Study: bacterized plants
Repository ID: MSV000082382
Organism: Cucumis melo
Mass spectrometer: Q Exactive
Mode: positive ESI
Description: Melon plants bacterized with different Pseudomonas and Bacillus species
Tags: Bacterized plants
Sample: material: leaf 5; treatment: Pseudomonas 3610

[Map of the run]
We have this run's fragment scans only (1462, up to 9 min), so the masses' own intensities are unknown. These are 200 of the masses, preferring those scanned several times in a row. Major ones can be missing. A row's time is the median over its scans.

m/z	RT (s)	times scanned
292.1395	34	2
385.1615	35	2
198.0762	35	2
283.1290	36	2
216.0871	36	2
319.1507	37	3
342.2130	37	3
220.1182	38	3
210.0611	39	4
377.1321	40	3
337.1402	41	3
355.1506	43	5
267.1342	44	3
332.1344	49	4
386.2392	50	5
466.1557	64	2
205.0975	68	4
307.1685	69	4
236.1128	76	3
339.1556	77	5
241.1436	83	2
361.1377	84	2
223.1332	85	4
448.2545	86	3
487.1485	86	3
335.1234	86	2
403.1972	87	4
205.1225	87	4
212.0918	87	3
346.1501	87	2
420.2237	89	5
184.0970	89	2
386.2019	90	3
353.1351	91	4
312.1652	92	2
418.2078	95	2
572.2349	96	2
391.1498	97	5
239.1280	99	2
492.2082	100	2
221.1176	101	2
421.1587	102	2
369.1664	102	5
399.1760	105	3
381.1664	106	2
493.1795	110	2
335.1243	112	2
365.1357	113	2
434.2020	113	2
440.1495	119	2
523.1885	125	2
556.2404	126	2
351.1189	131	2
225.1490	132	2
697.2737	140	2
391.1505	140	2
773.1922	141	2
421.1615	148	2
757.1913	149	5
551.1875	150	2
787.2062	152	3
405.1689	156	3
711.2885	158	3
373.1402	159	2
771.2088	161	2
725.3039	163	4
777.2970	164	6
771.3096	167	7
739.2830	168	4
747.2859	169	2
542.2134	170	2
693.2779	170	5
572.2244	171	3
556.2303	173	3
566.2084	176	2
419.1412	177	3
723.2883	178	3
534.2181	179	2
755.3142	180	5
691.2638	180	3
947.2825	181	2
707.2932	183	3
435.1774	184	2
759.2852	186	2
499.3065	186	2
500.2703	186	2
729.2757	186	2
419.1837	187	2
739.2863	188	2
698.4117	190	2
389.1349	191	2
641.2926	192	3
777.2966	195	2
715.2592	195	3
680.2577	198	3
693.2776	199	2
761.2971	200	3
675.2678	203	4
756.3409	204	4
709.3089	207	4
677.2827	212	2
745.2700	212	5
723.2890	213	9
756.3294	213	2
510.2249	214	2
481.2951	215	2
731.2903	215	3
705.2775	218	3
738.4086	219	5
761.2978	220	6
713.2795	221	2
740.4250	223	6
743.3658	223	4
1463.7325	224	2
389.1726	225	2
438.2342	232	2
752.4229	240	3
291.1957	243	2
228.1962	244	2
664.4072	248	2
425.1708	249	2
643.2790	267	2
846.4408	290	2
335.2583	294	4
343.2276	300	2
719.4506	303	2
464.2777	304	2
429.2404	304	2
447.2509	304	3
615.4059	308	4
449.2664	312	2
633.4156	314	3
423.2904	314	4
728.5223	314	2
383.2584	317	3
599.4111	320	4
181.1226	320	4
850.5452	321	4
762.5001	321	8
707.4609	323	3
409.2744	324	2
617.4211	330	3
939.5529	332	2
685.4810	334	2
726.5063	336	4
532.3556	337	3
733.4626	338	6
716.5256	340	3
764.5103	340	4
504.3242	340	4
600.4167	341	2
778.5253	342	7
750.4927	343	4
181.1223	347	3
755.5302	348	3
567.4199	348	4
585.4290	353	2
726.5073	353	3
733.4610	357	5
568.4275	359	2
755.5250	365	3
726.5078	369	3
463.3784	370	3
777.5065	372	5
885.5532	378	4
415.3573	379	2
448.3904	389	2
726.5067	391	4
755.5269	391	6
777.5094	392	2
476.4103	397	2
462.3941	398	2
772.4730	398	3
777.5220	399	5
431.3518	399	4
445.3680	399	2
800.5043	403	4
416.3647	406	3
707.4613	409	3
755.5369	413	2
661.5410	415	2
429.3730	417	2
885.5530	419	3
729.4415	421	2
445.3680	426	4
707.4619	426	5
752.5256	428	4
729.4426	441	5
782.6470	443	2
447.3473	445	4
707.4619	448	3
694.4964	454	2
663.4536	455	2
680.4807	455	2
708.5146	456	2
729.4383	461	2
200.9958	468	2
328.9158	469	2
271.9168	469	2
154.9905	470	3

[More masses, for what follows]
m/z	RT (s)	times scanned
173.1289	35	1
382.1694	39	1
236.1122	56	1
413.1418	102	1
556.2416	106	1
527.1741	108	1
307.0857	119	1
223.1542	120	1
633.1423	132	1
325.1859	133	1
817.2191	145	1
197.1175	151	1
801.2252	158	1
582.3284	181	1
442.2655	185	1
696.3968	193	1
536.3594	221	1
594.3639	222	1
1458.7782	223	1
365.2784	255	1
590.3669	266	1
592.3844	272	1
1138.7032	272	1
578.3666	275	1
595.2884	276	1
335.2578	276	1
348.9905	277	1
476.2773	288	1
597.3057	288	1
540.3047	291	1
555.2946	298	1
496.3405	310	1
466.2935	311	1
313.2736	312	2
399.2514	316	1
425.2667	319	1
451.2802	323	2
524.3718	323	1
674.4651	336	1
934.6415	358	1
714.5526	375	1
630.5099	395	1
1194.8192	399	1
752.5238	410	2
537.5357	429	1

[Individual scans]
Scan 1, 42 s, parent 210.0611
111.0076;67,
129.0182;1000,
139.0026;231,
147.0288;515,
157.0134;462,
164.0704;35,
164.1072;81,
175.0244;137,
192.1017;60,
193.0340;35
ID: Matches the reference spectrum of Citric acid. Formula C6H8O7, ion [M+NH4]+, structure O=C(O)CC(O)(CC(=O)O)C(=O)O. (Carboxylic acids and derivatives).
Fragment ions:
111.0076 C5H3O3+
129.0182 C5H5O4+
147.0288 C5H7O5+
157.0134 C6H5O5+
175.0244 C6H7O6+
193.0340 C6H9O7+

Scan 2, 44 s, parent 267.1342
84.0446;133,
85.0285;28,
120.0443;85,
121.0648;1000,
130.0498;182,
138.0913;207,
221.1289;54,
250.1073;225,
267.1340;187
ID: Likely gamma-glutamyltyramine, NC(CCC(=O)NCCc1ccc(O)cc1)C(=O)O (C13H18N2O4, [M+H]+). Confidence 0.72. Likely class: Carboxylic acids and derivatives.
Fragment ions:
84.0446 C4H6NO+
120.0443 C7H6NO+
121.0648 C8H9O+ (*CCc1ccc(O)cc1)
130.0498 C5H8NO3+ (*C(=O)CCC(N)C(=O)O)
138.0913 C8H12NO+ (*NCCc1ccc(O)cc1)
221.1289 C12H17N2O2+
250.1073 C13H16NO4+
267.1340 C13H19N2O4+ precursor
Possible structures for C13H18N2O4 [M+H]+ (probability):
gamma-glutamyltyramine, NC(CCC(=O)NCCc1ccc(O)cc1)C(=O)O, p=0.72
NC(=O)CCC(NCCc1ccc(O)cc1)C(=O)O, p=0.03
something else, p=0.25

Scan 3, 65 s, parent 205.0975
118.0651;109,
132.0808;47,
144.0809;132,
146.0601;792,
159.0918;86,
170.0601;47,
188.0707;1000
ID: C11H12N2O2, seen as [M+H]+. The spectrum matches Tryptophan, NC(Cc1c[nH]c2ccccc12)C(=O)O (MSI level 2). Ambiguous: O=C(O)CNCc1c[nH]c2ccccc12 fits too. Belongs to Organoheterocyclic compounds > Indoles and derivatives.
Fragment ions:
118.0651 C8H8N+
132.0808 C9H10N+
144.0809 C10H10N+
146.0601 C9H8NO+
159.0918 C10H11N2+
170.0601 C11H8NO+
188.0707 C11H10NO2+

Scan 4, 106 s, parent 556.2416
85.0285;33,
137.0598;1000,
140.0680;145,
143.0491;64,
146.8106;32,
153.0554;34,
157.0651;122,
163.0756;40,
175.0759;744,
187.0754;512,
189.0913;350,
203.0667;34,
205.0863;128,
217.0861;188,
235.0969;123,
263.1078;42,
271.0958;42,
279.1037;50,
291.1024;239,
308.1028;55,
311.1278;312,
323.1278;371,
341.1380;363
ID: Level 2: C26H34O12 | [M+NH4]+ | COc1cc(C(O)C2COC(c3ccc(OC4OC(CO)C(O)C(O)C4O)c(OC)c3)C2CO)ccc1O The spectrum does not separate it from olivil 4-O-glucopyranoside (COc1cc(CC2(O)COC(c3ccc(OC4OC(CO)C(O)C(O)C4O)c(OC)c3)C2CO)ccc1O).
Fragment ions:
137.0598 C8H9O2+
153.0554 C8H9O3+
157.0651 C11H9O+
163.0756 C10H11O2+
175.0759 C11H11O2+
187.0754 C12H11O2+
189.0913 C12H13O2+
205.0863 C12H13O3+
217.0861 C13H13O3+
271.0958 C16H15O4+
291.1024 C19H15O3+

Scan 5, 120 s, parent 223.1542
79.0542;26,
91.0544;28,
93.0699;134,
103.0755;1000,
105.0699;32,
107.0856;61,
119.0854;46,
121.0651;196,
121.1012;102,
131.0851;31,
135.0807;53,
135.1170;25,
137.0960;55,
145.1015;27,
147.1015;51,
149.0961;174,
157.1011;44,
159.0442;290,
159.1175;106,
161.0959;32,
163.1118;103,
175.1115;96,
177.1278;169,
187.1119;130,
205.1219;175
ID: Likely Tetraglyme, COCCOCCOCCOCCOC or a close isomer (C10H22O5, [M+H]+). Confidence 0.76.
Fragment ions:
93.0699 C7H9+
103.0755 C5H11O2+
107.0856 C8H11+
119.0854 C9H11+
121.0651 C8H9O+
121.1012 C9H13+
135.0807 C9H11O+
137.0960 C9H13O+
147.1015 C7H15O3+
Possible structures for C10H22O5 [M+H]+ (probability):
Tetraglyme, COCCOCCOCCOCCOC, p=0.49
something else, p=0.51

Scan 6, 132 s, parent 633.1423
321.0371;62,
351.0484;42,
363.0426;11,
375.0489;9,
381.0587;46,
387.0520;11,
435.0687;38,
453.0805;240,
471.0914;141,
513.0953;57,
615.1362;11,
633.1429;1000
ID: Tentatively Lutonarin, O=c1cc(-c2ccc(O)c(O)c2)oc2cc(OC3OC(CO)C(O)C(O)C3O)c(C3OC(CO)C(O)C(O)C3O)c(O)c12 or a related isomer (C27H30O16, [M+Na]+). Confidence 0.53. Likely class: Flavonoids.
Fragment ions:
321.0371 C16H10NaO6+
351.0484 C17H12NaO7+
381.0587 C18H14NaO8+
435.0687 C21H16NaO9+
453.0805 C21H18NaO10+
471.0914 C21H20NaO11+
633.1429 C27H30NaO16+ precursor
Possible structures for C27H30O16 [M+Na]+ (probability):
Lutonarin, O=c1cc(-c2ccc(O)c(O)c2)oc2cc(OC3OC(CO)C(O)C(O)C3O)c(C3OC(CO)C(O)C(O)C3O)c(O)c12, p=0.20
Meloside L, O=c1cc(-c2ccc(O)c(O)c2)oc2cc(O)c(C3OC(CO)C(O)C(O)C3OC3OC(CO)C(O)C(O)C3O)c(O)c12, p=0.06
2''-O-Galactopyranosylorientin, O=c1cc(-c2ccc(O)c(O)c2)oc2c(C3OC(CO)C(O)C(O)C3OC3OC(CO)C(O)C(O)C3O)c(O)cc(O)c12, p=0.04
something else, p=0.70

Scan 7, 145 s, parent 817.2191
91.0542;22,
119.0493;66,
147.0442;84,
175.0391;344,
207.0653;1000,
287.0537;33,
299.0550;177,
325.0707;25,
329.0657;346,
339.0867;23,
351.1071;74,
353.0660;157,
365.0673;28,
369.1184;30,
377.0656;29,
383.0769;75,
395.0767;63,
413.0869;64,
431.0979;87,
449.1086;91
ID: Tentatively 7-O-(6-sinapoylglucosyl)isoorientin, COc1cc(C=CC(=O)OCC2OC(Oc3cc4oc(-c5ccc(O)c(O)c5)cc(=O)c4c(O)c3C3OC(CO)C(O)C(O)C3O)C(O)C(O)C2O)cc(OC)c1O or a related isomer (C38H40O20, [M+H]+). Confidence 0.53. Likely class: Flavonoids.
Fragment ions:
119.0493 C8H7O+
147.0442 C9H7O2+
175.0391 C10H7O3+
207.0653 C11H11O4+
299.0550 C16H11O6+
329.0657 C17H13O7+
351.1071 C17H19O8+
353.0660 C19H13O7+
383.0769 C20H15O8+
395.0767 C21H15O8+
413.0869 C21H17O9+
431.0979 C21H19O10+
449.1086 C21H21O11+
Possible structures for C38H40O20 [M+H]+ (probability):
7-O-(6-sinapoylglucosyl)isoorientin, COc1cc(C=CC(=O)OCC2OC(Oc3cc4oc(-c5ccc(O)c(O)c5)cc(=O)c4c(O)c3C3OC(CO)C(O)C(O)C3O)C(O)C(O)C2O)cc(OC)c1O, p=0.27
something else, p=0.73

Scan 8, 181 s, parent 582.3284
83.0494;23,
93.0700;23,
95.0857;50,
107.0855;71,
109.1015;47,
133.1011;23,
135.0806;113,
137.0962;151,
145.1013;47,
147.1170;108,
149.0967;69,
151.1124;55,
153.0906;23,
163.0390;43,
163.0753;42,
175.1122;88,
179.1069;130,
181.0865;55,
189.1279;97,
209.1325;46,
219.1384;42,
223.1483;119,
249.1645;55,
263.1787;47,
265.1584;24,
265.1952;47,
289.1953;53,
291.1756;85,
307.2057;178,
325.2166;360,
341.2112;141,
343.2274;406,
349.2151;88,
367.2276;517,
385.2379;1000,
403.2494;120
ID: Tentatively CC(=O)C1C(O)CC2(C)C3CC=C4C(CC(OC5OC(CO)C(O)C(O)C5O)C(=O)C4(C)C)C3(C)C(=O)CC12C or a related isomer (C30H44O10, [M+NH4]+). Confidence 0.51. Likely class: Steroids and steroid derivatives.
Fragment ions:
95.0857 C7H11+
107.0855 C8H11+
109.1015 C8H13+
135.0806 C9H11O+
137.0962 C9H13O+
145.1013 C11H13+
147.1170 C11H15+
149.0967 C10H13O+
151.1124 C10H15O+
163.0390 C9H7O3+
163.0753 C10H11O2+
175.1122 C12H15O+
179.1069 C11H15O2+
181.0865 C10H13O3+
189.1279 C13H17O+
209.1325 C16H17+
219.1384 C14H19O2+
223.1483 C17H19+
249.1645 C19H21+
263.1787 C20H23+
265.1952 C20H25+
289.1953 C22H25+
291.1756 C21H23O+
307.2057 C22H27O+
325.2166 C22H29O2+
341.2112 C22H29O3+
343.2274 C22H31O3+
385.2379 C24H33O4+
403.2494 C24H35O5+
Possible structures for C30H44O10 [M+NH4]+ (probability):
CC(=O)C1C(O)CC2(C)C3CC=C4C(CC(OC5OC(CO)C(O)C(O)C5O)C(=O)C4(C)C)C3(C)C(=O)CC12C, p=0.39
something else, p=0.61

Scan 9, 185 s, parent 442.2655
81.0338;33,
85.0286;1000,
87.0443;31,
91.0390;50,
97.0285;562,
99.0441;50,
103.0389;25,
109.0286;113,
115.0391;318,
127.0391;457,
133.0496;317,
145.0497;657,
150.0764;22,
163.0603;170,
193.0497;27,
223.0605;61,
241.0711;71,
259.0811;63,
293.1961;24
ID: C19H36O10, seen as [M+NH4]+. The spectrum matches 2-octoxy-6-[[(2S,3R,4S,5R)-3,4,5-trihydroxyoxan-2-yl]oxymethyl]oxane-3,4,5-triol, CCCCCCCCOC1OC(COC2OCC(O)C(O)C2O)C(O)C(O)C1O (MSI level 2). A positional isomer or stereoisomer could give the same spectrum. (Fatty Acyls).
Fragment ions:
85.0286 C4H5O2+
87.0443 C4H7O2+
91.0390 C3H7O3+
97.0285 C5H5O2+
99.0441 C5H7O2+
103.0389 C4H7O3+
109.0286 C6H5O2+
115.0391 C5H7O3+
127.0391 C6H7O3+
133.0496 C5H9O4+
145.0497 C6H9O4+
150.0764 C5H12NO4+
163.0603 C6H11O5+
193.0497 C10H9O4+
223.0605 C11H11O5+
241.0711 C11H13O6+
293.1961 C14H29O6+

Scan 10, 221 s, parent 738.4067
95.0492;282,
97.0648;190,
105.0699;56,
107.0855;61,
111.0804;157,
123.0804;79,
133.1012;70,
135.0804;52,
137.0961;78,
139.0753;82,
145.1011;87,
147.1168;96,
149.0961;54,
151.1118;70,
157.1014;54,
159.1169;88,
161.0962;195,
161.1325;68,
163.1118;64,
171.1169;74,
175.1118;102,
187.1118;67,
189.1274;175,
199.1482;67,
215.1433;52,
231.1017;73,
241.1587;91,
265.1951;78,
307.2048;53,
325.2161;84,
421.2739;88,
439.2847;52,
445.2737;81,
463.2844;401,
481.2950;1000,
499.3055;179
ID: C38H56O13, seen as [M+NH4]+. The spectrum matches Cucurbitacin B 2-O-beta-D-glucoside, CC(=O)OC(C)(C)C=CC(=O)C(C)(O)C1C(O)CC2(C)C3CC=C4C(CC(OC5OC(CO)C(O)C(O)C5O)C(=O)C4(C)C)C3(C)C(=O)CC12C (MSI level 2). No standard was run, so an isomer is possible. Belongs to Lipids and lipid-like molecules > Steroids and steroid derivatives.
Fragment ions:
95.0492 C6H7O+
97.0648 C6H9O+
107.0855 C8H11+
111.0804 C7H11O+
123.0804 C8H11O+
133.1012 C10H13+
135.0804 C9H11O+
137.0961 C9H13O+
139.0753 C8H11O2+
145.1011 C11H13+
147.1168 C11H15+
149.0961 C10H13O+
151.1118 C10H15O+
157.1014 C12H13+
159.1169 C12H15+
161.0962 C11H13O+
161.1325 C12H17+
163.1118 C11H15O+
171.1169 C13H15+
175.1118 C12H15O+
187.1118 C13H15O+
189.1274 C13H17O+
199.1482 C15H19+
215.1433 C15H19O+
231.1017 C14H15O3+
241.1587 C17H21O+
265.1951 C20H25+
325.2161 C22H29O2+
421.2739 C28H37O3+
481.2950 C30H41O5+

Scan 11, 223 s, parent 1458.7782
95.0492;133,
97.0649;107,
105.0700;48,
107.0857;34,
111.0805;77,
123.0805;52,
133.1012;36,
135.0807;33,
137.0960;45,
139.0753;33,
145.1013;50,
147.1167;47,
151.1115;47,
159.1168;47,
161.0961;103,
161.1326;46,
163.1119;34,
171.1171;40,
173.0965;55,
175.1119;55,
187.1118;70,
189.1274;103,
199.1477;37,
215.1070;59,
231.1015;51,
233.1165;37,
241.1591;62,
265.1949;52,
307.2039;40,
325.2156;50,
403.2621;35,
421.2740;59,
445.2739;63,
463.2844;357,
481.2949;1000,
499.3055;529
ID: Appears at about the same time as scan 10, and together they fit one molecule, C38H56O13, as [M+NH4]+ there and [2M+NH4]+ here. Tentatively Cucurbitacin B 2-O-beta-D-glucoside, CC(=O)OC(C)(C)C=CC(=O)C(C)(O)C1C(O)CC2(C)C3CC=C4C(CC(OC5OC(CO)C(O)C(O)C5O)C(=O)C4(C)C)C3(C)C(=O)CC12C or a related isomer (C38H56O13, [2M+NH4]+). Confidence 0.67. Likely class: Steroids and steroid derivatives. Another ion of the same compound would help confirm this.
Fragment ions:
95.0492 C6H7O+
97.0649 C6H9O+
105.0700 C8H9+
111.0805 C7H11O+
123.0805 C8H11O+
137.0960 C9H13O+
145.1013 C11H13+
147.1167 C11H15+
151.1115 C10H15O+
159.1168 C12H15+
161.0961 C11H13O+
161.1326 C12H17+
171.1171 C13H15+
173.0965 C12H13O+
175.1119 C12H15O+
187.1118 C13H15O+
189.1274 C13H17O+
215.1070 C14H15O2+
231.1015 C14H15O3+
241.1591 C17H21O+
265.1949 C20H25+
325.2156 C22H29O2+
421.2740 C28H37O3+
445.2739 C30H37O3+
463.2844 C30H39O4+
481.2949 C30H41O5+
499.3055 C30H43O6+

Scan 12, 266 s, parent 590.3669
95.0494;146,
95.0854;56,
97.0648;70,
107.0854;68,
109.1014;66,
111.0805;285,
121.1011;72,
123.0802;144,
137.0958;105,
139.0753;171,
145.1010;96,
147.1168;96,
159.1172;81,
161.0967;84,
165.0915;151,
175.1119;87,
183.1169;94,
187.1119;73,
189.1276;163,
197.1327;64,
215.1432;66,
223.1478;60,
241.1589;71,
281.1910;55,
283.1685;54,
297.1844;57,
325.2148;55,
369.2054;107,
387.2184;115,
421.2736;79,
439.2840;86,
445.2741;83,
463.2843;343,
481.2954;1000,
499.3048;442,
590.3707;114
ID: Tentatively CCC(=O)OC(C)(C)C=CC(=O)C(C)(O)C1C(O)CC2(C)C3CC=C4C(CC(O)C(=O)C4(C)C)C3(C)C(=O)CC12C (C33H48O8, [M+NH4]+). Confidence 0.62. Likely class: Steroids and steroid derivatives.
Fragment ions:
95.0494 C6H7O+
95.0854 C7H11+
97.0648 C6H9O+
107.0854 C8H11+
109.1014 C8H13+
111.0805 C7H11O+
121.1011 C9H13+
123.0802 C8H11O+
137.0958 C9H13O+
139.0753 C8H11O2+
145.1010 C11H13+
147.1168 C11H15+
159.1172 C12H15+
161.0967 C11H13O+
165.0915 C10H13O2+
175.1119 C12H15O+
183.1169 C14H15+
187.1119 C13H15O+
189.1276 C13H17O+
197.1327 C15H17+
215.1432 C15H19O+
223.1478 C17H19+
241.1589 C17H21O+
281.1910 C20H25O+
283.1685 C19H23O2+
297.1844 C20H25O2+
369.2054 C23H29O4+
439.2840 C28H39O4+
445.2741 C30H37O3+
463.2843 C30H39O4+
481.2954 C30H41O5+
499.3048 C30H43O6+
590.3707 C33H52NO8+ precursor
Possible structures for C33H48O8 [M+NH4]+ (probability):
CCC(=O)OC(C)(C)C=CC(=O)C(C)(O)C1C(O)CC2(C)C3CC=C4C(CC(O)C(=O)C4(C)C)C3(C)C(=O)CC12C, p=0.62
something else, p=0.38

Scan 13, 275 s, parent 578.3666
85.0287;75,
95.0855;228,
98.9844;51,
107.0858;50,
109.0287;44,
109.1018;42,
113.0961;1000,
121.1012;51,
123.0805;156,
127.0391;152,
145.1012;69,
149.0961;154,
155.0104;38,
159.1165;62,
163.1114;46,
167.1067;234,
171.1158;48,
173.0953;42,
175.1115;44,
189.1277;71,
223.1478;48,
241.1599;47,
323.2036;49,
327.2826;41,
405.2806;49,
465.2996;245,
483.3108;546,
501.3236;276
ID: Likely Dihydrocucurbitacin b, CC(=O)OC(C)(C)CCC(=O)C(C)(O)C1C(O)CC2(C)C3CC=C4C(CC(O)C(=O)C4(C)C)C3(C)C(=O)CC12C (C32H48O8, [M+NH4]+). Confidence 0.74. Likely class: Steroids and steroid derivatives.
Fragment ions:
85.0287 C4H5O2+
95.0855 C7H11+
107.0858 C8H11+
109.0287 C6H5O2+
109.1018 C8H13+
113.0961 C7H13O+
121.1012 C9H13+
123.0805 C8H11O+
127.0391 C6H7O3+
145.1012 C11H13+
149.0961 C10H13O+
159.1165 C12H15+
163.1114 C11H15O+
167.1067 C10H15O2+
173.0953 C12H13O+
175.1115 C12H15O+
189.1277 C13H17O+
223.1478 C17H19+
465.2996 C30H41O4+
483.3108 C30H43O5+
Possible structures for C32H48O8 [M+NH4]+ (probability):
Dihydrocucurbitacin b, CC(=O)OC(C)(C)CCC(=O)C(C)(O)C1C(O)CC2(C)C3CC=C4C(CC(O)C(=O)C4(C)C)C3(C)C(=O)CC12C, p=0.74
CC(=O)OC(C)(C)CCC(=O)C(C)(O)C1C(O)CC2(C)C3C=CC45OCC3(C(=O)CC12C)C4CCC(O)C5(C)C, p=0.09
something else, p=0.17

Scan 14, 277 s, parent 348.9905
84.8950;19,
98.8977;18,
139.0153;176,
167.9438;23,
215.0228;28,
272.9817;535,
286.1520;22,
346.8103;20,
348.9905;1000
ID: Likely Tris(1-chloro-2-propyl)phosphate, CC(CCl)OP(=O)(OC(C)CCl)OC(C)CCl or a close isomer (C9H18Cl3O4P, [M+Na]+). Confidence 0.75.
Fragment ions:
215.0228 C6H13ClO4P+
348.9905 C9H18Cl3NaO4P+ precursor
Possible structures for C9H18Cl3O4P [M+Na]+ (probability):
Tris(1-chloro-2-propyl)phosphate, CC(CCl)OP(=O)(OC(C)CCl)OC(C)CCl, p=0.48
Tris(3-chloropropyl) phosphate, O=P(OCCCCl)(OCCCCl)OCCCCl, p=0.07
bis(1-chloropropan-2-yl) 2-chloropropyl phosphate, CC(Cl)COP(=O)(OC(C)CCl)OC(C)CCl, p=0.06
Tris(2-chloropropyl) phosphate, CC(Cl)COP(=O)(OCC(C)Cl)OCC(C)Cl, p=0.06
something else, p=0.33

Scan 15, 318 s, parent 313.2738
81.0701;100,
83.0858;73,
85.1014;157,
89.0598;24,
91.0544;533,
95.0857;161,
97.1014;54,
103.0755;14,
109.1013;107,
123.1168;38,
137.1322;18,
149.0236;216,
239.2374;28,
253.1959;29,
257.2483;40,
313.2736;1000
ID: Probably MG 16:0, C19H38O4, as [M+H-H2O]+. Confidence 0.83.
Fragment ions:
81.0701 C6H9+
83.0858 C6H11+
85.1014 C6H13+
91.0544 C7H7+
95.0857 C7H11+
97.1014 C7H13+
109.1013 C8H13+
123.1168 C9H15+
239.2374 C16H31O+
257.2483 C16H33O2+
313.2736 C19H37O3+ precursor

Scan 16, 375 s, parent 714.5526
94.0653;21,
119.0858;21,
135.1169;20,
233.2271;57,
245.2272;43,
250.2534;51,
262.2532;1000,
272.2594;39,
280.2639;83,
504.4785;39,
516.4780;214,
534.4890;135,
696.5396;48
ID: Tentatively the lipid HexCer 34:2;O3 (C40H75NO9, [M+H]+). Confidence 0.51.
Fragment ions:
233.2271 C17H29+
245.2272 C18H29+
250.2534 C17H32N+
262.2532 C18H32N+
280.2639 C18H34NO+
516.4780 C34H62NO2+
534.4890 C34H64NO3+
696.5396 C40H74NO8+

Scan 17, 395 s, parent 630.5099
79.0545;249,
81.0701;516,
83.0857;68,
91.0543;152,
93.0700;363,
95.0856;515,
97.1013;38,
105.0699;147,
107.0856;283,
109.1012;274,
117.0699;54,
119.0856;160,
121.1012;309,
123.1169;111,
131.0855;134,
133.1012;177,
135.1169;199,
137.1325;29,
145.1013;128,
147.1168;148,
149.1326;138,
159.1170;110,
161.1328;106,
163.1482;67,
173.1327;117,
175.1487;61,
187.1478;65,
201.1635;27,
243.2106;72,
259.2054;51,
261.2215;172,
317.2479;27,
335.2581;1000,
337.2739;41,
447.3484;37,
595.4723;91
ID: [M+NH4]+ of DG 18:3_18:3, C39H64O5 (rule-based lipid annotation).
Fragment ions:
79.0545 C6H7+
81.0701 C6H9+
83.0857 C6H11+
91.0543 C7H7+
93.0700 C7H9+
95.0856 C7H11+
105.0699 C8H9+
107.0856 C8H11+
109.1012 C8H13+
117.0699 C9H9+
119.0856 C9H11+
121.1012 C9H13+
123.1169 C9H15+
131.0855 C10H11+
133.1012 C10H13+
135.1169 C10H15+
145.1013 C11H13+
147.1168 C11H15+
149.1326 C11H17+
159.1170 C12H15+
161.1328 C12H17+
163.1482 C12H19+
173.1327 C13H17+
175.1487 C13H19+
187.1478 C14H19+
243.2106 C18H27+
259.2054 C18H27O+
261.2215 C18H29O+
335.2581 C21H35O3+
337.2739 C21H37O3+
595.4723 C39H63O4+

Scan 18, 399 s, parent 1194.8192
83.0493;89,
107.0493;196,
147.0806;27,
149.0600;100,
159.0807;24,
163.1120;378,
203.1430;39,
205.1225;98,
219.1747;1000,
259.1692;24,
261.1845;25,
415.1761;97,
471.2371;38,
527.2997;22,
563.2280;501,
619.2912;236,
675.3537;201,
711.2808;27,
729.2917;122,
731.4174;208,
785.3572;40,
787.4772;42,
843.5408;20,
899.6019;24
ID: Likely Antioxidant 1010, CC(C)(C)c1cc(CCC(=O)OCC(COC(=O)CCc2cc(C(C)(C)C)c(O)c(C(C)(C)C)c2)(COC(=O)CCc2cc(C(C)(C)C)c(O)c(C(C)(C)C)c2)COC(=O)CCc2cc(C(C)(C)C)c(O)c(C(C)(C)C)c2)cc(C(C)(C)C)c1O (C73H108O12, [M+NH4]+). Confidence 0.85.
Fragment ions:
83.0493 C5H7O+
107.0493 C7H7O+ hydroxybenzyl
149.0600 C9H9O2+
163.1120 C11H15O+
205.1225 C13H17O2+
219.1747 C15H23O+ (*Cc1cc(C(C)(C)C)c(O)c(C(C)(C)C)c1)
415.1761 C23H27O7+
675.3537 C40H51O9+
729.2917 C41H45O12+
731.4174 C44H59O9+
787.4772 C48H67O9+
Possible structures for C73H108O12 [M+NH4]+ (probability):
Antioxidant 1010, CC(C)(C)c1cc(CCC(=O)OCC(COC(=O)CCc2cc(C(C)(C)C)c(O)c(C(C)(C)C)c2)(COC(=O)CCc2cc(C(C)(C)C)c(O)c(C(C)(C)C)c2)COC(=O)CCc2cc(C(C)(C)C)c(O)c(C(C)(C)C)c2)cc(C(C)(C)C)c1O, p=0.85
something else, p=0.15

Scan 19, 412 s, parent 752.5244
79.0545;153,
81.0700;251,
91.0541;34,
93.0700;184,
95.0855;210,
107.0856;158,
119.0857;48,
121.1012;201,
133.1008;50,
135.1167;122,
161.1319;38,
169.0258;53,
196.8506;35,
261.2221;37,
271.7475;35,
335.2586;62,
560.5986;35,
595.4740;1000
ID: Tentatively CCC=CCC=CCC=CCC=CCCCCC(=O)OC(COC(=O)CCCCCCCC=CCC=CCCCCCC)COP(=O)(O)OCC or a related isomer (C42H71O8P, [M+NH4]+). Confidence 0.52.
Fragment ions:
79.0545 C6H7+
81.0700 C6H9+
93.0700 C7H9+
95.0855 C7H11+
107.0856 C8H11+
119.0857 C9H11+
121.1012 C9H13+
133.1008 C10H13+
135.1167 C10H15+
169.0258 C4H10O5P+
335.2586 C21H35O3+
595.4740 C39H63O4+

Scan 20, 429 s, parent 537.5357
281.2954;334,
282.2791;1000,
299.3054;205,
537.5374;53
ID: Likely N-[2-(hexadecanoylamino)ethyl]hexadecanamide, CCCCCCCCCCCCCCCC(=O)NCCNC(=O)CCCCCCCCCCCCCCC or a close isomer (C34H68N2O2, [M+H]+). Confidence 0.73. Likely class: Fatty Acyls.
Fragment ions:
281.2954 C18H37N2+
282.2791 C18H36NO+
299.3054 C18H39N2O+
537.5374 C34H69N2O2+ precursor

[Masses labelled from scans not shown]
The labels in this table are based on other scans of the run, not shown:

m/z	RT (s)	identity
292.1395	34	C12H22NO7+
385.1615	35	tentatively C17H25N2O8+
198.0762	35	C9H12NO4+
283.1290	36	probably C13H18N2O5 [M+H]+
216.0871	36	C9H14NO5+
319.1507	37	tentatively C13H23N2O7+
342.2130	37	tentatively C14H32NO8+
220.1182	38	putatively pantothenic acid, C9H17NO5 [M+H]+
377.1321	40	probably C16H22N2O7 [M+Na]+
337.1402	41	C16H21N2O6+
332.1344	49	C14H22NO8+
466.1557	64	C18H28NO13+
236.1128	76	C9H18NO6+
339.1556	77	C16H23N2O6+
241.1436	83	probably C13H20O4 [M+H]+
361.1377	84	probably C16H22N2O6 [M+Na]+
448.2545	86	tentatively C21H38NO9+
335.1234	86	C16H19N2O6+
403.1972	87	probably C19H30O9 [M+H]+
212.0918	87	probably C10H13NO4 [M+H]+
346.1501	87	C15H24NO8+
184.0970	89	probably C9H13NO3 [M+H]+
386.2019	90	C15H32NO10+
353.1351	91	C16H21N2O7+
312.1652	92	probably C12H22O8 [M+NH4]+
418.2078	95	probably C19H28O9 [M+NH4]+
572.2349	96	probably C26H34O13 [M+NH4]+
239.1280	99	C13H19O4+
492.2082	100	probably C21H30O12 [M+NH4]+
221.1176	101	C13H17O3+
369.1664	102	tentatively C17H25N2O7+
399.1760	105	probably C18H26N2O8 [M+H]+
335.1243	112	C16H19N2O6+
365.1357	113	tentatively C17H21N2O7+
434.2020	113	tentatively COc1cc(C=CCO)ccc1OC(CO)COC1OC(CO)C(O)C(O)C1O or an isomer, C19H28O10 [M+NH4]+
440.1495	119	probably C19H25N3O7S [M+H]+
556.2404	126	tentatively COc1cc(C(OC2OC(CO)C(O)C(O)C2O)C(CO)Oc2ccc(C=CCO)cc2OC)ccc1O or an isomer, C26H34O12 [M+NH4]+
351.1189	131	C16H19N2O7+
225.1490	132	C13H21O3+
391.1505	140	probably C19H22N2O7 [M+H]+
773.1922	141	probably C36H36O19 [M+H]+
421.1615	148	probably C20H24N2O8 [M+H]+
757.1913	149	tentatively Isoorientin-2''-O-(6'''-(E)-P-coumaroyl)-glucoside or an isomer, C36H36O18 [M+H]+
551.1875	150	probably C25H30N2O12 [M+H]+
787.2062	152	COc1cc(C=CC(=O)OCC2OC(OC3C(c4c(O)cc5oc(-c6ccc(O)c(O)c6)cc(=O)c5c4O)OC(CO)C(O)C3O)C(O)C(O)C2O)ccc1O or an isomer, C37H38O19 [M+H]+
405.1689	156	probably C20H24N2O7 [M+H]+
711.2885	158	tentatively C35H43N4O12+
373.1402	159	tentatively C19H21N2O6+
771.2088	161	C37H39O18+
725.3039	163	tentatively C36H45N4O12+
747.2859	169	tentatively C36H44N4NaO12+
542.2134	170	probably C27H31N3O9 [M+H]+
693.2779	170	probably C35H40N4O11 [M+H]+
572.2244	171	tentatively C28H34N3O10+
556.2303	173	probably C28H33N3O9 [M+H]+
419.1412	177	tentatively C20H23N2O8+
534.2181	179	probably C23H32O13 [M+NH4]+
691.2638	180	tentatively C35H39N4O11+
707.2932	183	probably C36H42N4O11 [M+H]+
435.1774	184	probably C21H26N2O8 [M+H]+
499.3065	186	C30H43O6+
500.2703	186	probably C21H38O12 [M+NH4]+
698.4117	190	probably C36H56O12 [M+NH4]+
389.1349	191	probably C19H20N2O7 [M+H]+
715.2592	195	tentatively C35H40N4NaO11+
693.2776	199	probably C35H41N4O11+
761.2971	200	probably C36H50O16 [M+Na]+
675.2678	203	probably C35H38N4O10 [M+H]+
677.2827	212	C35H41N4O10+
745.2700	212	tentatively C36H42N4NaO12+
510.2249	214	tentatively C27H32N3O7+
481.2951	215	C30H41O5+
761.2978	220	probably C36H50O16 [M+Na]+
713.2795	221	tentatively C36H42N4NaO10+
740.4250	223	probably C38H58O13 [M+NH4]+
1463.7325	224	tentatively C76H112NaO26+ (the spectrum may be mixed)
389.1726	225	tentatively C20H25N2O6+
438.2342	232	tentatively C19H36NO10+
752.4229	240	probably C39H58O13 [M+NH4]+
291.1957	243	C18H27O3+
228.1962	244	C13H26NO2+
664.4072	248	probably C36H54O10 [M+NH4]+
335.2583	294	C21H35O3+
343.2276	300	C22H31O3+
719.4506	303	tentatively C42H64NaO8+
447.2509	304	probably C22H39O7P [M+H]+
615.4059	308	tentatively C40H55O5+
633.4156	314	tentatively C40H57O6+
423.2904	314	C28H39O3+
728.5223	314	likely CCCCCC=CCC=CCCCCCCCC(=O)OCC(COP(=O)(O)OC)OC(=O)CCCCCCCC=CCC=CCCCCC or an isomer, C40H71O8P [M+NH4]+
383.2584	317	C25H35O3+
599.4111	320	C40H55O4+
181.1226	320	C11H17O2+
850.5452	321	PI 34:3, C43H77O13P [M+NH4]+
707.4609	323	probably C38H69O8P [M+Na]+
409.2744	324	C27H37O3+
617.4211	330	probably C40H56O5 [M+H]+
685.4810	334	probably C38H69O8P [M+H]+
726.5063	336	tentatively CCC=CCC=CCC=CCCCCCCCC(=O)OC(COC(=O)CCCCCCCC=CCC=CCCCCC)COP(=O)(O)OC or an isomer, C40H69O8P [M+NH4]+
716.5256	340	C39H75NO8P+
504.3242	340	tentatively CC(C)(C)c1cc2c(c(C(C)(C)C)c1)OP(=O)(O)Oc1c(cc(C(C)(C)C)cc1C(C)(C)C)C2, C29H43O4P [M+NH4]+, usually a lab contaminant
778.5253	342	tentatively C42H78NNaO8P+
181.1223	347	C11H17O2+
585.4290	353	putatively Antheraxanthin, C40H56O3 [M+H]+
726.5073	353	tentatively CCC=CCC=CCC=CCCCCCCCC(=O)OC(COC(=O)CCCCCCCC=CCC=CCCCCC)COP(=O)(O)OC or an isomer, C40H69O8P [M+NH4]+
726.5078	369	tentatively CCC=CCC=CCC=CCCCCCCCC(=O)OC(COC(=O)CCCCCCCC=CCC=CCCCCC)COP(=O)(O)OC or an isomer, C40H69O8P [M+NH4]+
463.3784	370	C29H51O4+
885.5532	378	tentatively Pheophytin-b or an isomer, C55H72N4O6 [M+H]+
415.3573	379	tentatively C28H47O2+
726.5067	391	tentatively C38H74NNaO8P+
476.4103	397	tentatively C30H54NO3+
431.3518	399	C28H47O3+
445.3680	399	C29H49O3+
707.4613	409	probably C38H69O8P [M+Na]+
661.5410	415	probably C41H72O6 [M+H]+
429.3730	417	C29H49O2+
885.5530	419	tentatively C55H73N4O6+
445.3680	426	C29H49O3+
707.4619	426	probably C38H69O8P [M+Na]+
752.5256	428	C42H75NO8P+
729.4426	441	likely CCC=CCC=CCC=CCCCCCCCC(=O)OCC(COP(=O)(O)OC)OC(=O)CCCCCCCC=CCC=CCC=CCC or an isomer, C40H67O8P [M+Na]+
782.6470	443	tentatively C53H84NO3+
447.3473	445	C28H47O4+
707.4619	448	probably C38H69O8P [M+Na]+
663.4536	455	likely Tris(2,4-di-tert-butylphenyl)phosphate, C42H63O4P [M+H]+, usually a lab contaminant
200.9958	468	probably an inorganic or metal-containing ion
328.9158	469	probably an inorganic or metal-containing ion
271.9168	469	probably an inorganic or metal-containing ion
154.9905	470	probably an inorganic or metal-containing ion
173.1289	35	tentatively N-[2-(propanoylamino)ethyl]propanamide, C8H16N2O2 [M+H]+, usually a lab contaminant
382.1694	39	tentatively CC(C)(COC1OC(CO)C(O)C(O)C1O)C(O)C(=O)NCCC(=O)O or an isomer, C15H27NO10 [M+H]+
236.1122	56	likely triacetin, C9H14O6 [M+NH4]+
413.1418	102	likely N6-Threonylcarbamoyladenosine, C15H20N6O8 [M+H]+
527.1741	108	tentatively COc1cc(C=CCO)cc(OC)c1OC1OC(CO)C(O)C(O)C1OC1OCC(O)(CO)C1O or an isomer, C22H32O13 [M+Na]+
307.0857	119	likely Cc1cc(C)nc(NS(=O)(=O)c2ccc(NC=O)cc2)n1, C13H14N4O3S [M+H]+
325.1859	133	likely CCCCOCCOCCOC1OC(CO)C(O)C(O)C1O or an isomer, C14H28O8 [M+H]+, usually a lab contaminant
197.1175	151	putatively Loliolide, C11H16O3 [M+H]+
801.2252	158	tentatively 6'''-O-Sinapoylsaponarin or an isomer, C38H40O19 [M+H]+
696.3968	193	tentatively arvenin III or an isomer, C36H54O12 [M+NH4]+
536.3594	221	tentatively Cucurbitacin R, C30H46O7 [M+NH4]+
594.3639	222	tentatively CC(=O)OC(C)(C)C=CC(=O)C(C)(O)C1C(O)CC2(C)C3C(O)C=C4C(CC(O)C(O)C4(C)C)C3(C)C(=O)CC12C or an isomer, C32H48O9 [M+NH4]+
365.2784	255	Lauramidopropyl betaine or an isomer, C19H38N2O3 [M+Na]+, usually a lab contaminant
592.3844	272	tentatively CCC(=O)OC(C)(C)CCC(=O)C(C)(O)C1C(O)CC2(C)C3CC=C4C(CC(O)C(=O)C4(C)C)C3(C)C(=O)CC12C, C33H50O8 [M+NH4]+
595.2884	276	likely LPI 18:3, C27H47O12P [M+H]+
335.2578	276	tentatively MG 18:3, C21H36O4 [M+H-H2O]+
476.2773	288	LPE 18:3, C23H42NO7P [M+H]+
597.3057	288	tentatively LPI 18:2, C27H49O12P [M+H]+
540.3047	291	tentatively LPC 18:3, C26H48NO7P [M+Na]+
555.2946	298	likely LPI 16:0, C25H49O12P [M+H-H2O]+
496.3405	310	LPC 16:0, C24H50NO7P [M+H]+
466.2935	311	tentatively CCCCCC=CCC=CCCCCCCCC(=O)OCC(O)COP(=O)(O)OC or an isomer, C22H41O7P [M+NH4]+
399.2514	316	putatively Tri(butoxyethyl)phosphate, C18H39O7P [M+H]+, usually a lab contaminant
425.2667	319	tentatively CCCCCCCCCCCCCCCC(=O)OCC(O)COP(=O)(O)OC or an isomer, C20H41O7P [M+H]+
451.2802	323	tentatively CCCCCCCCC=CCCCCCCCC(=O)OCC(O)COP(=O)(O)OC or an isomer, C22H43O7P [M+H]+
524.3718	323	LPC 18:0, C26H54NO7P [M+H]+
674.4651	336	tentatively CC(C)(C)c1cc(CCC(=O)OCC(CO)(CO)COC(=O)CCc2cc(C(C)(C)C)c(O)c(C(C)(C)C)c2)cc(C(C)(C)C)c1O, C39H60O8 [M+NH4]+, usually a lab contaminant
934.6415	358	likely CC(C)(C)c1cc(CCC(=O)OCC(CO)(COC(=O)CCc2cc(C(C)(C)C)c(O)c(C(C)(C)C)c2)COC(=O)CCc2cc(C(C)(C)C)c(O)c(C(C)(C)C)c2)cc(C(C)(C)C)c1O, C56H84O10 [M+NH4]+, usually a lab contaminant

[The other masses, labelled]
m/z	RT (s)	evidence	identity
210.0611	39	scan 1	putatively Citric acid, C6H8O7 [M+NH4]+
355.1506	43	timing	probably [M+H]+ of the molecule that gives 377.1321 (C16H22N2O7)
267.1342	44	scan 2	likely gamma-glutamyltyramine, C13H18N2O4 [M+H]+
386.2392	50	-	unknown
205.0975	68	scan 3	putatively Tryptophan or an isomer, C11H12N2O2 [M+H]+
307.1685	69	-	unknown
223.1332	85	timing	probably [M+H-H2O]+ of the molecule that gives 241.1436 (C13H20O4)
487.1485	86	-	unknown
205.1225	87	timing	probably [M+H-2H2O]+ of the molecule that gives 241.1436 (C13H20O4)
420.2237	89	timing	probably [M+NH4]+ of the molecule that gives 403.1972 (C19H30O9)
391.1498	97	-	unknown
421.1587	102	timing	probably [M+Na]+ of the molecule that gives 399.1760 (C18H26N2O8)
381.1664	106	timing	probably [M+H-H2O]+ of the molecule that gives 399.1760 (C18H26N2O8)
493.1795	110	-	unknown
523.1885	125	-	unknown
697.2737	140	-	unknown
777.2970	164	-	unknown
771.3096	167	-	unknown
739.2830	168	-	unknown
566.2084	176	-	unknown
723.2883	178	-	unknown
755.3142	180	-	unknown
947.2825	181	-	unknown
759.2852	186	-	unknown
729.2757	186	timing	probably [M+Na]+ of the molecule that gives 707.2932 (C36H42N4O11)
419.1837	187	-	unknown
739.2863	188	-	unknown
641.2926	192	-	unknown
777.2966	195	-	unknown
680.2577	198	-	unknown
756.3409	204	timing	probably [M+NH4]+ of the molecule that gives 761.2971 (C36H50O16)
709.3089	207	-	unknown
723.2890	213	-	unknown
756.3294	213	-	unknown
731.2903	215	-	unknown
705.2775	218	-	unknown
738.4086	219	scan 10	putatively Cucurbitacin B 2-O-beta-D-glucoside or an isomer, C38H56O13 [M+NH4]+
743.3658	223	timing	probably [M+Na]+ of the molecule that gives 738.4086 (putatively Cucurbitacin B 2-O-beta-D-glucoside or an isomer)
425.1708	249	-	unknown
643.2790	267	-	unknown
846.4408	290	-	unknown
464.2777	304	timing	probably [M+NH4]+ of the molecule that gives 447.2509 (C22H39O7P)
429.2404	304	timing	probably [M+H-H2O]+ of the molecule that gives 447.2509 (C22H39O7P)
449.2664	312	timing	probably [M+H]+ of the molecule that gives 466.2935 (tentatively CCCCCC=CCC=CCCCCCCCC(=O)OCC(O)COP(=O)(O)OC or an isomer)
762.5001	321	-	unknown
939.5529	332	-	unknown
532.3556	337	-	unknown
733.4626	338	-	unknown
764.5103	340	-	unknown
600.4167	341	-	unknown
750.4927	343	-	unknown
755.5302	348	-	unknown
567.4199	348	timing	probably [M+H-H2O]+ of the molecule that gives 585.4290 (putatively Antheraxanthin)
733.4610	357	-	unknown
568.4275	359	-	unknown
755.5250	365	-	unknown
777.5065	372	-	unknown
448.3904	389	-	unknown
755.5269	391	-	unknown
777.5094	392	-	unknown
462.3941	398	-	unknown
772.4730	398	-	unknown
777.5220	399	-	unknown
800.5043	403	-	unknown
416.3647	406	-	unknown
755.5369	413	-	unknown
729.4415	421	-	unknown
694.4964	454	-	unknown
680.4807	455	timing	probably [M+NH4]+ of the molecule that gives 663.4536 (likely Tris(2,4-di-tert-butylphenyl)phosphate), usually a lab contaminant
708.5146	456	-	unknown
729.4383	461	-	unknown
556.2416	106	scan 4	putatively COc1cc(C(O)C2COC(c3ccc(OC4OC(CO)C(O)C(O)C4O)c(OC)c3)C2CO)ccc1O or an isomer, C26H34O12 [M+NH4]+
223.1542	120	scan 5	likely Tetraglyme or an isomer, C10H22O5 [M+H]+, usually a lab contaminant
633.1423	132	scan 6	tentatively Lutonarin or an isomer, C27H30O16 [M+Na]+
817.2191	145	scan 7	tentatively 7-O-(6-sinapoylglucosyl)isoorientin or an isomer, C38H40O20 [M+H]+
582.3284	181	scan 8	tentatively CC(=O)C1C(O)CC2(C)C3CC=C4C(CC(OC5OC(CO)C(O)C(O)C5O)C(=O)C4(C)C)C3(C)C(=O)CC12C or an isomer, C30H44O10 [M+NH4]+
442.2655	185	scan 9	putatively 2-octoxy-6-[[(2S,3R,4S,5R)-3,4,5-trihydroxyoxan-2-yl]oxymethyl]oxane-3,4,5-triol or an isomer, C19H36O10 [M+NH4]+
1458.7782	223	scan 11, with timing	probably [2M+NH4]+ of the molecule that gives 738.4086 (putatively Cucurbitacin B 2-O-beta-D-glucoside or an isomer)
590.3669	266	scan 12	tentatively CCC(=O)OC(C)(C)C=CC(=O)C(C)(O)C1C(O)CC2(C)C3CC=C4C(CC(O)C(=O)C4(C)C)C3(C)C(=O)CC12C, C33H48O8 [M+NH4]+
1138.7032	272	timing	probably [2M+NH4]+ of the molecule that gives 578.3666 (likely Dihydrocucurbitacin b)
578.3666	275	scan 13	likely Dihydrocucurbitacin b, C32H48O8 [M+NH4]+
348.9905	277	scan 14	likely Tris(1-chloro-2-propyl)phosphate or an isomer, C9H18Cl3O4P [M+Na]+, usually a lab contaminant
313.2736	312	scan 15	likely MG 16:0, C19H38O4 [M+H-H2O]+
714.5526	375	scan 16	tentatively HexCer 34:2;O3, C40H75NO9 [M+H]+
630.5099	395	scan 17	DG 18:3_18:3, C39H64O5 [M+NH4]+
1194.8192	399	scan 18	likely Antioxidant 1010, C73H108O12 [M+NH4]+, usually a lab contaminant
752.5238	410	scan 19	tentatively CCC=CCC=CCC=CCC=CCCCCC(=O)OC(COC(=O)CCCCCCCC=CCC=CCCCCCC)COP(=O)(O)OCC or an isomer, C42H71O8P [M+NH4]+
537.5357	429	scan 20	likely N-[2-(hexadecanoylamino)ethyl]hexadecanamide or an isomer, C34H68N2O2 [M+H]+, usually a lab contaminant

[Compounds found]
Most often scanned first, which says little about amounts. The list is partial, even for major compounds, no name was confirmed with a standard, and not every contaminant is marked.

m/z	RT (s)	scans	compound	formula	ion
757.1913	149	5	tentatively Isoorientin-2''-O-(6'''-(E)-P-coumaroyl)-glucoside or an isomer	C36H36O18	[M+H]+
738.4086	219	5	putatively Cucurbitacin B 2-O-beta-D-glucoside or an isomer	C38H56O13	[M+NH4]+
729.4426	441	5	likely CCC=CCC=CCC=CCCCCCCCC(=O)OCC(COP(=O)(O)OC)OC(=O)CCCCCCCC=CCC=CCC=CCC or an isomer	C40H67O8P	[M+Na]+
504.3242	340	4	tentatively CC(C)(C)c1cc2c(c(C(C)(C)C)c1)OP(=O)(O)Oc1c(cc(C(C)(C)C)cc1C(C)(C)C)C2, usually a lab contaminant	C29H43O4P	[M+NH4]+
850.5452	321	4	PI 34:3	C43H77O13P	[M+NH4]+
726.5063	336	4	tentatively CCC=CCC=CCC=CCCCCCCCC(=O)OC(COC(=O)CCCCCCCC=CCC=CCCCCC)COP(=O)(O)OC or an isomer	C40H69O8P	[M+NH4]+
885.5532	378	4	tentatively Pheophytin-b or an isomer	C55H72N4O6	[M+H]+
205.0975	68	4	putatively Tryptophan or an isomer	C11H12N2O2	[M+H]+
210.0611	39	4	putatively Citric acid	C6H8O7	[M+NH4]+
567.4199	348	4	putatively Antheraxanthin	C40H56O3	probably [M+H-H2O]+
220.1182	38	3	putatively pantothenic acid	C9H17NO5	[M+H]+
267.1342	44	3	likely gamma-glutamyltyramine	C13H18N2O4	[M+H]+
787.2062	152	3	COc1cc(C=CC(=O)OCC2OC(OC3C(c4c(O)cc5oc(-c6ccc(O)c(O)c6)cc(=O)c5c4O)OC(CO)C(O)C3O)C(O)C(O)C2O)ccc1O or an isomer	C37H38O19	[M+H]+
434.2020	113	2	tentatively COc1cc(C=CCO)ccc1OC(CO)COC1OC(CO)C(O)C(O)C1O or an isomer	C19H28O10	[M+NH4]+
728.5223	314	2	likely CCCCCC=CCC=CCCCCCCCC(=O)OCC(COP(=O)(O)OC)OC(=O)CCCCCCCC=CCC=CCCCCC or an isomer	C40H71O8P	[M+NH4]+
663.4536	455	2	likely Tris(2,4-di-tert-butylphenyl)phosphate, usually a lab contaminant	C42H63O4P	[M+H]+
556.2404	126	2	tentatively COc1cc(C(OC2OC(CO)C(O)C(O)C2O)C(CO)Oc2ccc(C=CCO)cc2OC)ccc1O or an isomer	C26H34O12	[M+NH4]+
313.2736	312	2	likely MG 16:0	C19H38O4	[M+H-H2O]+
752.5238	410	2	tentatively CCC=CCC=CCC=CCC=CCCCCC(=O)OC(COC(=O)CCCCCCCC=CCC=CCCCCCC)COP(=O)(O)OCC or an isomer	C42H71O8P	[M+NH4]+
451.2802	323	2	tentatively CCCCCCCCC=CCCCCCCCC(=O)OCC(O)COP(=O)(O)OC or an isomer	C22H43O7P	[M+H]+
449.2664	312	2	tentatively CCCCCC=CCC=CCCCCCCCC(=O)OCC(O)COP(=O)(O)OC or an isomer	C22H41O7P	probably [M+H]+
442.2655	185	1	putatively 2-octoxy-6-[[(2S,3R,4S,5R)-3,4,5-trihydroxyoxan-2-yl]oxymethyl]oxane-3,4,5-triol or an isomer	C19H36O10	[M+NH4]+
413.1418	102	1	likely N6-Threonylcarbamoyladenosine	C15H20N6O8	[M+H]+
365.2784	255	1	Lauramidopropyl betaine or an isomer, usually a lab contaminant	C19H38N2O3	[M+Na]+
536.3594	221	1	tentatively Cucurbitacin R	C30H46O7	[M+NH4]+
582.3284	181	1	tentatively CC(=O)C1C(O)CC2(C)C3CC=C4C(CC(OC5OC(CO)C(O)C(O)C5O)C(=O)C4(C)C)C3(C)C(=O)CC12C or an isomer	C30H44O10	[M+NH4]+
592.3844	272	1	tentatively CCC(=O)OC(C)(C)CCC(=O)C(C)(O)C1C(O)CC2(C)C3CC=C4C(CC(O)C(=O)C4(C)C)C3(C)C(=O)CC12C	C33H50O8	[M+NH4]+
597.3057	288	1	tentatively LPI 18:2	C27H49O12P	[M+H]+
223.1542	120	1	likely Tetraglyme or an isomer, usually a lab contaminant	C10H22O5	[M+H]+
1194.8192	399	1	likely Antioxidant 1010, usually a lab contaminant	C73H108O12	[M+NH4]+
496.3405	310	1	LPC 16:0	C24H50NO7P	[M+H]+
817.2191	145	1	tentatively 7-O-(6-sinapoylglucosyl)isoorientin or an isomer	C38H40O20	[M+H]+
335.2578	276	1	tentatively MG 18:3	C21H36O4	[M+H-H2O]+
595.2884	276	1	likely LPI 18:3	C27H47O12P	[M+H]+
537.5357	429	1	likely N-[2-(hexadecanoylamino)ethyl]hexadecanamide or an isomer, usually a lab contaminant	C34H68N2O2	[M+H]+
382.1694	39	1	tentatively CC(C)(COC1OC(CO)C(O)C(O)C1O)C(O)C(=O)NCCC(=O)O or an isomer	C15H27NO10	[M+H]+
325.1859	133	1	likely CCCCOCCOCCOC1OC(CO)C(O)C(O)C1O or an isomer, usually a lab contaminant	C14H28O8	[M+H]+
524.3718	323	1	LPC 18:0	C26H54NO7P	[M+H]+
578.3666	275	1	likely Dihydrocucurbitacin b	C32H48O8	[M+NH4]+
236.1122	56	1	likely triacetin	C9H14O6	[M+NH4]+
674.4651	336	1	tentatively CC(C)(C)c1cc(CCC(=O)OCC(CO)(CO)COC(=O)CCc2cc(C(C)(C)C)c(O)c(C(C)(C)C)c2)cc(C(C)(C)C)c1O, usually a lab contaminant	C39H60O8	[M+NH4]+
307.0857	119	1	likely Cc1cc(C)nc(NS(=O)(=O)c2ccc(NC=O)cc2)n1	C13H14N4O3S	[M+H]+
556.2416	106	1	putatively COc1cc(C(O)C2COC(c3ccc(OC4OC(CO)C(O)C(O)C4O)c(OC)c3)C2CO)ccc1O or an isomer	C26H34O12	[M+NH4]+
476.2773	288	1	LPE 18:3	C23H42NO7P	[M+H]+
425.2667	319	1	tentatively CCCCCCCCCCCCCCCC(=O)OCC(O)COP(=O)(O)OC or an isomer	C20H41O7P	[M+H]+
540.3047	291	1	tentatively LPC 18:3	C26H48NO7P	[M+Na]+
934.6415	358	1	likely CC(C)(C)c1cc(CCC(=O)OCC(CO)(COC(=O)CCc2cc(C(C)(C)C)c(O)c(C(C)(C)C)c2)COC(=O)CCc2cc(C(C)(C)C)c(O)c(C(C)(C)C)c2)cc(C(C)(C)C)c1O, usually a lab contaminant	C56H84O10	[M+NH4]+
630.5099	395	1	DG 18:3_18:3	C39H64O5	[M+NH4]+
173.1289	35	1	tentatively N-[2-(propanoylamino)ethyl]propanamide, usually a lab contaminant	C8H16N2O2	[M+H]+
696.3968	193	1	tentatively arvenin III or an isomer	C36H54O12	[M+NH4]+
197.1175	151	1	putatively Loliolide	C11H16O3	[M+H]+
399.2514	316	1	putatively Tri(butoxyethyl)phosphate, usually a lab contaminant	C18H39O7P	[M+H]+
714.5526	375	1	tentatively HexCer 34:2;O3	C40H75NO9	[M+H]+
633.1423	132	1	tentatively Lutonarin or an isomer	C27H30O16	[M+Na]+
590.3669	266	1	tentatively CCC(=O)OC(C)(C)C=CC(=O)C(C)(O)C1C(O)CC2(C)C3CC=C4C(CC(O)C(=O)C4(C)C)C3(C)C(=O)CC12C	C33H48O8	[M+NH4]+
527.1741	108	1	tentatively COc1cc(C=CCO)cc(OC)c1OC1OC(CO)C(O)C(O)C1OC1OCC(O)(CO)C1O or an isomer	C22H32O13	[M+Na]+
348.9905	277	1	likely Tris(1-chloro-2-propyl)phosphate or an isomer, usually a lab contaminant	C9H18Cl3O4P	[M+Na]+
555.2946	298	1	likely LPI 16:0	C25H49O12P	[M+H-H2O]+
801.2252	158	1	tentatively 6'''-O-Sinapoylsaponarin or an isomer	C38H40O19	[M+H]+
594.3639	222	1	tentatively CC(=O)OC(C)(C)C=CC(=O)C(C)(O)C1C(O)CC2(C)C3C(O)C=C4C(CC(O)C(O)C4(C)C)C3(C)C(=O)CC12C or an isomer	C32H48O9	[M+NH4]+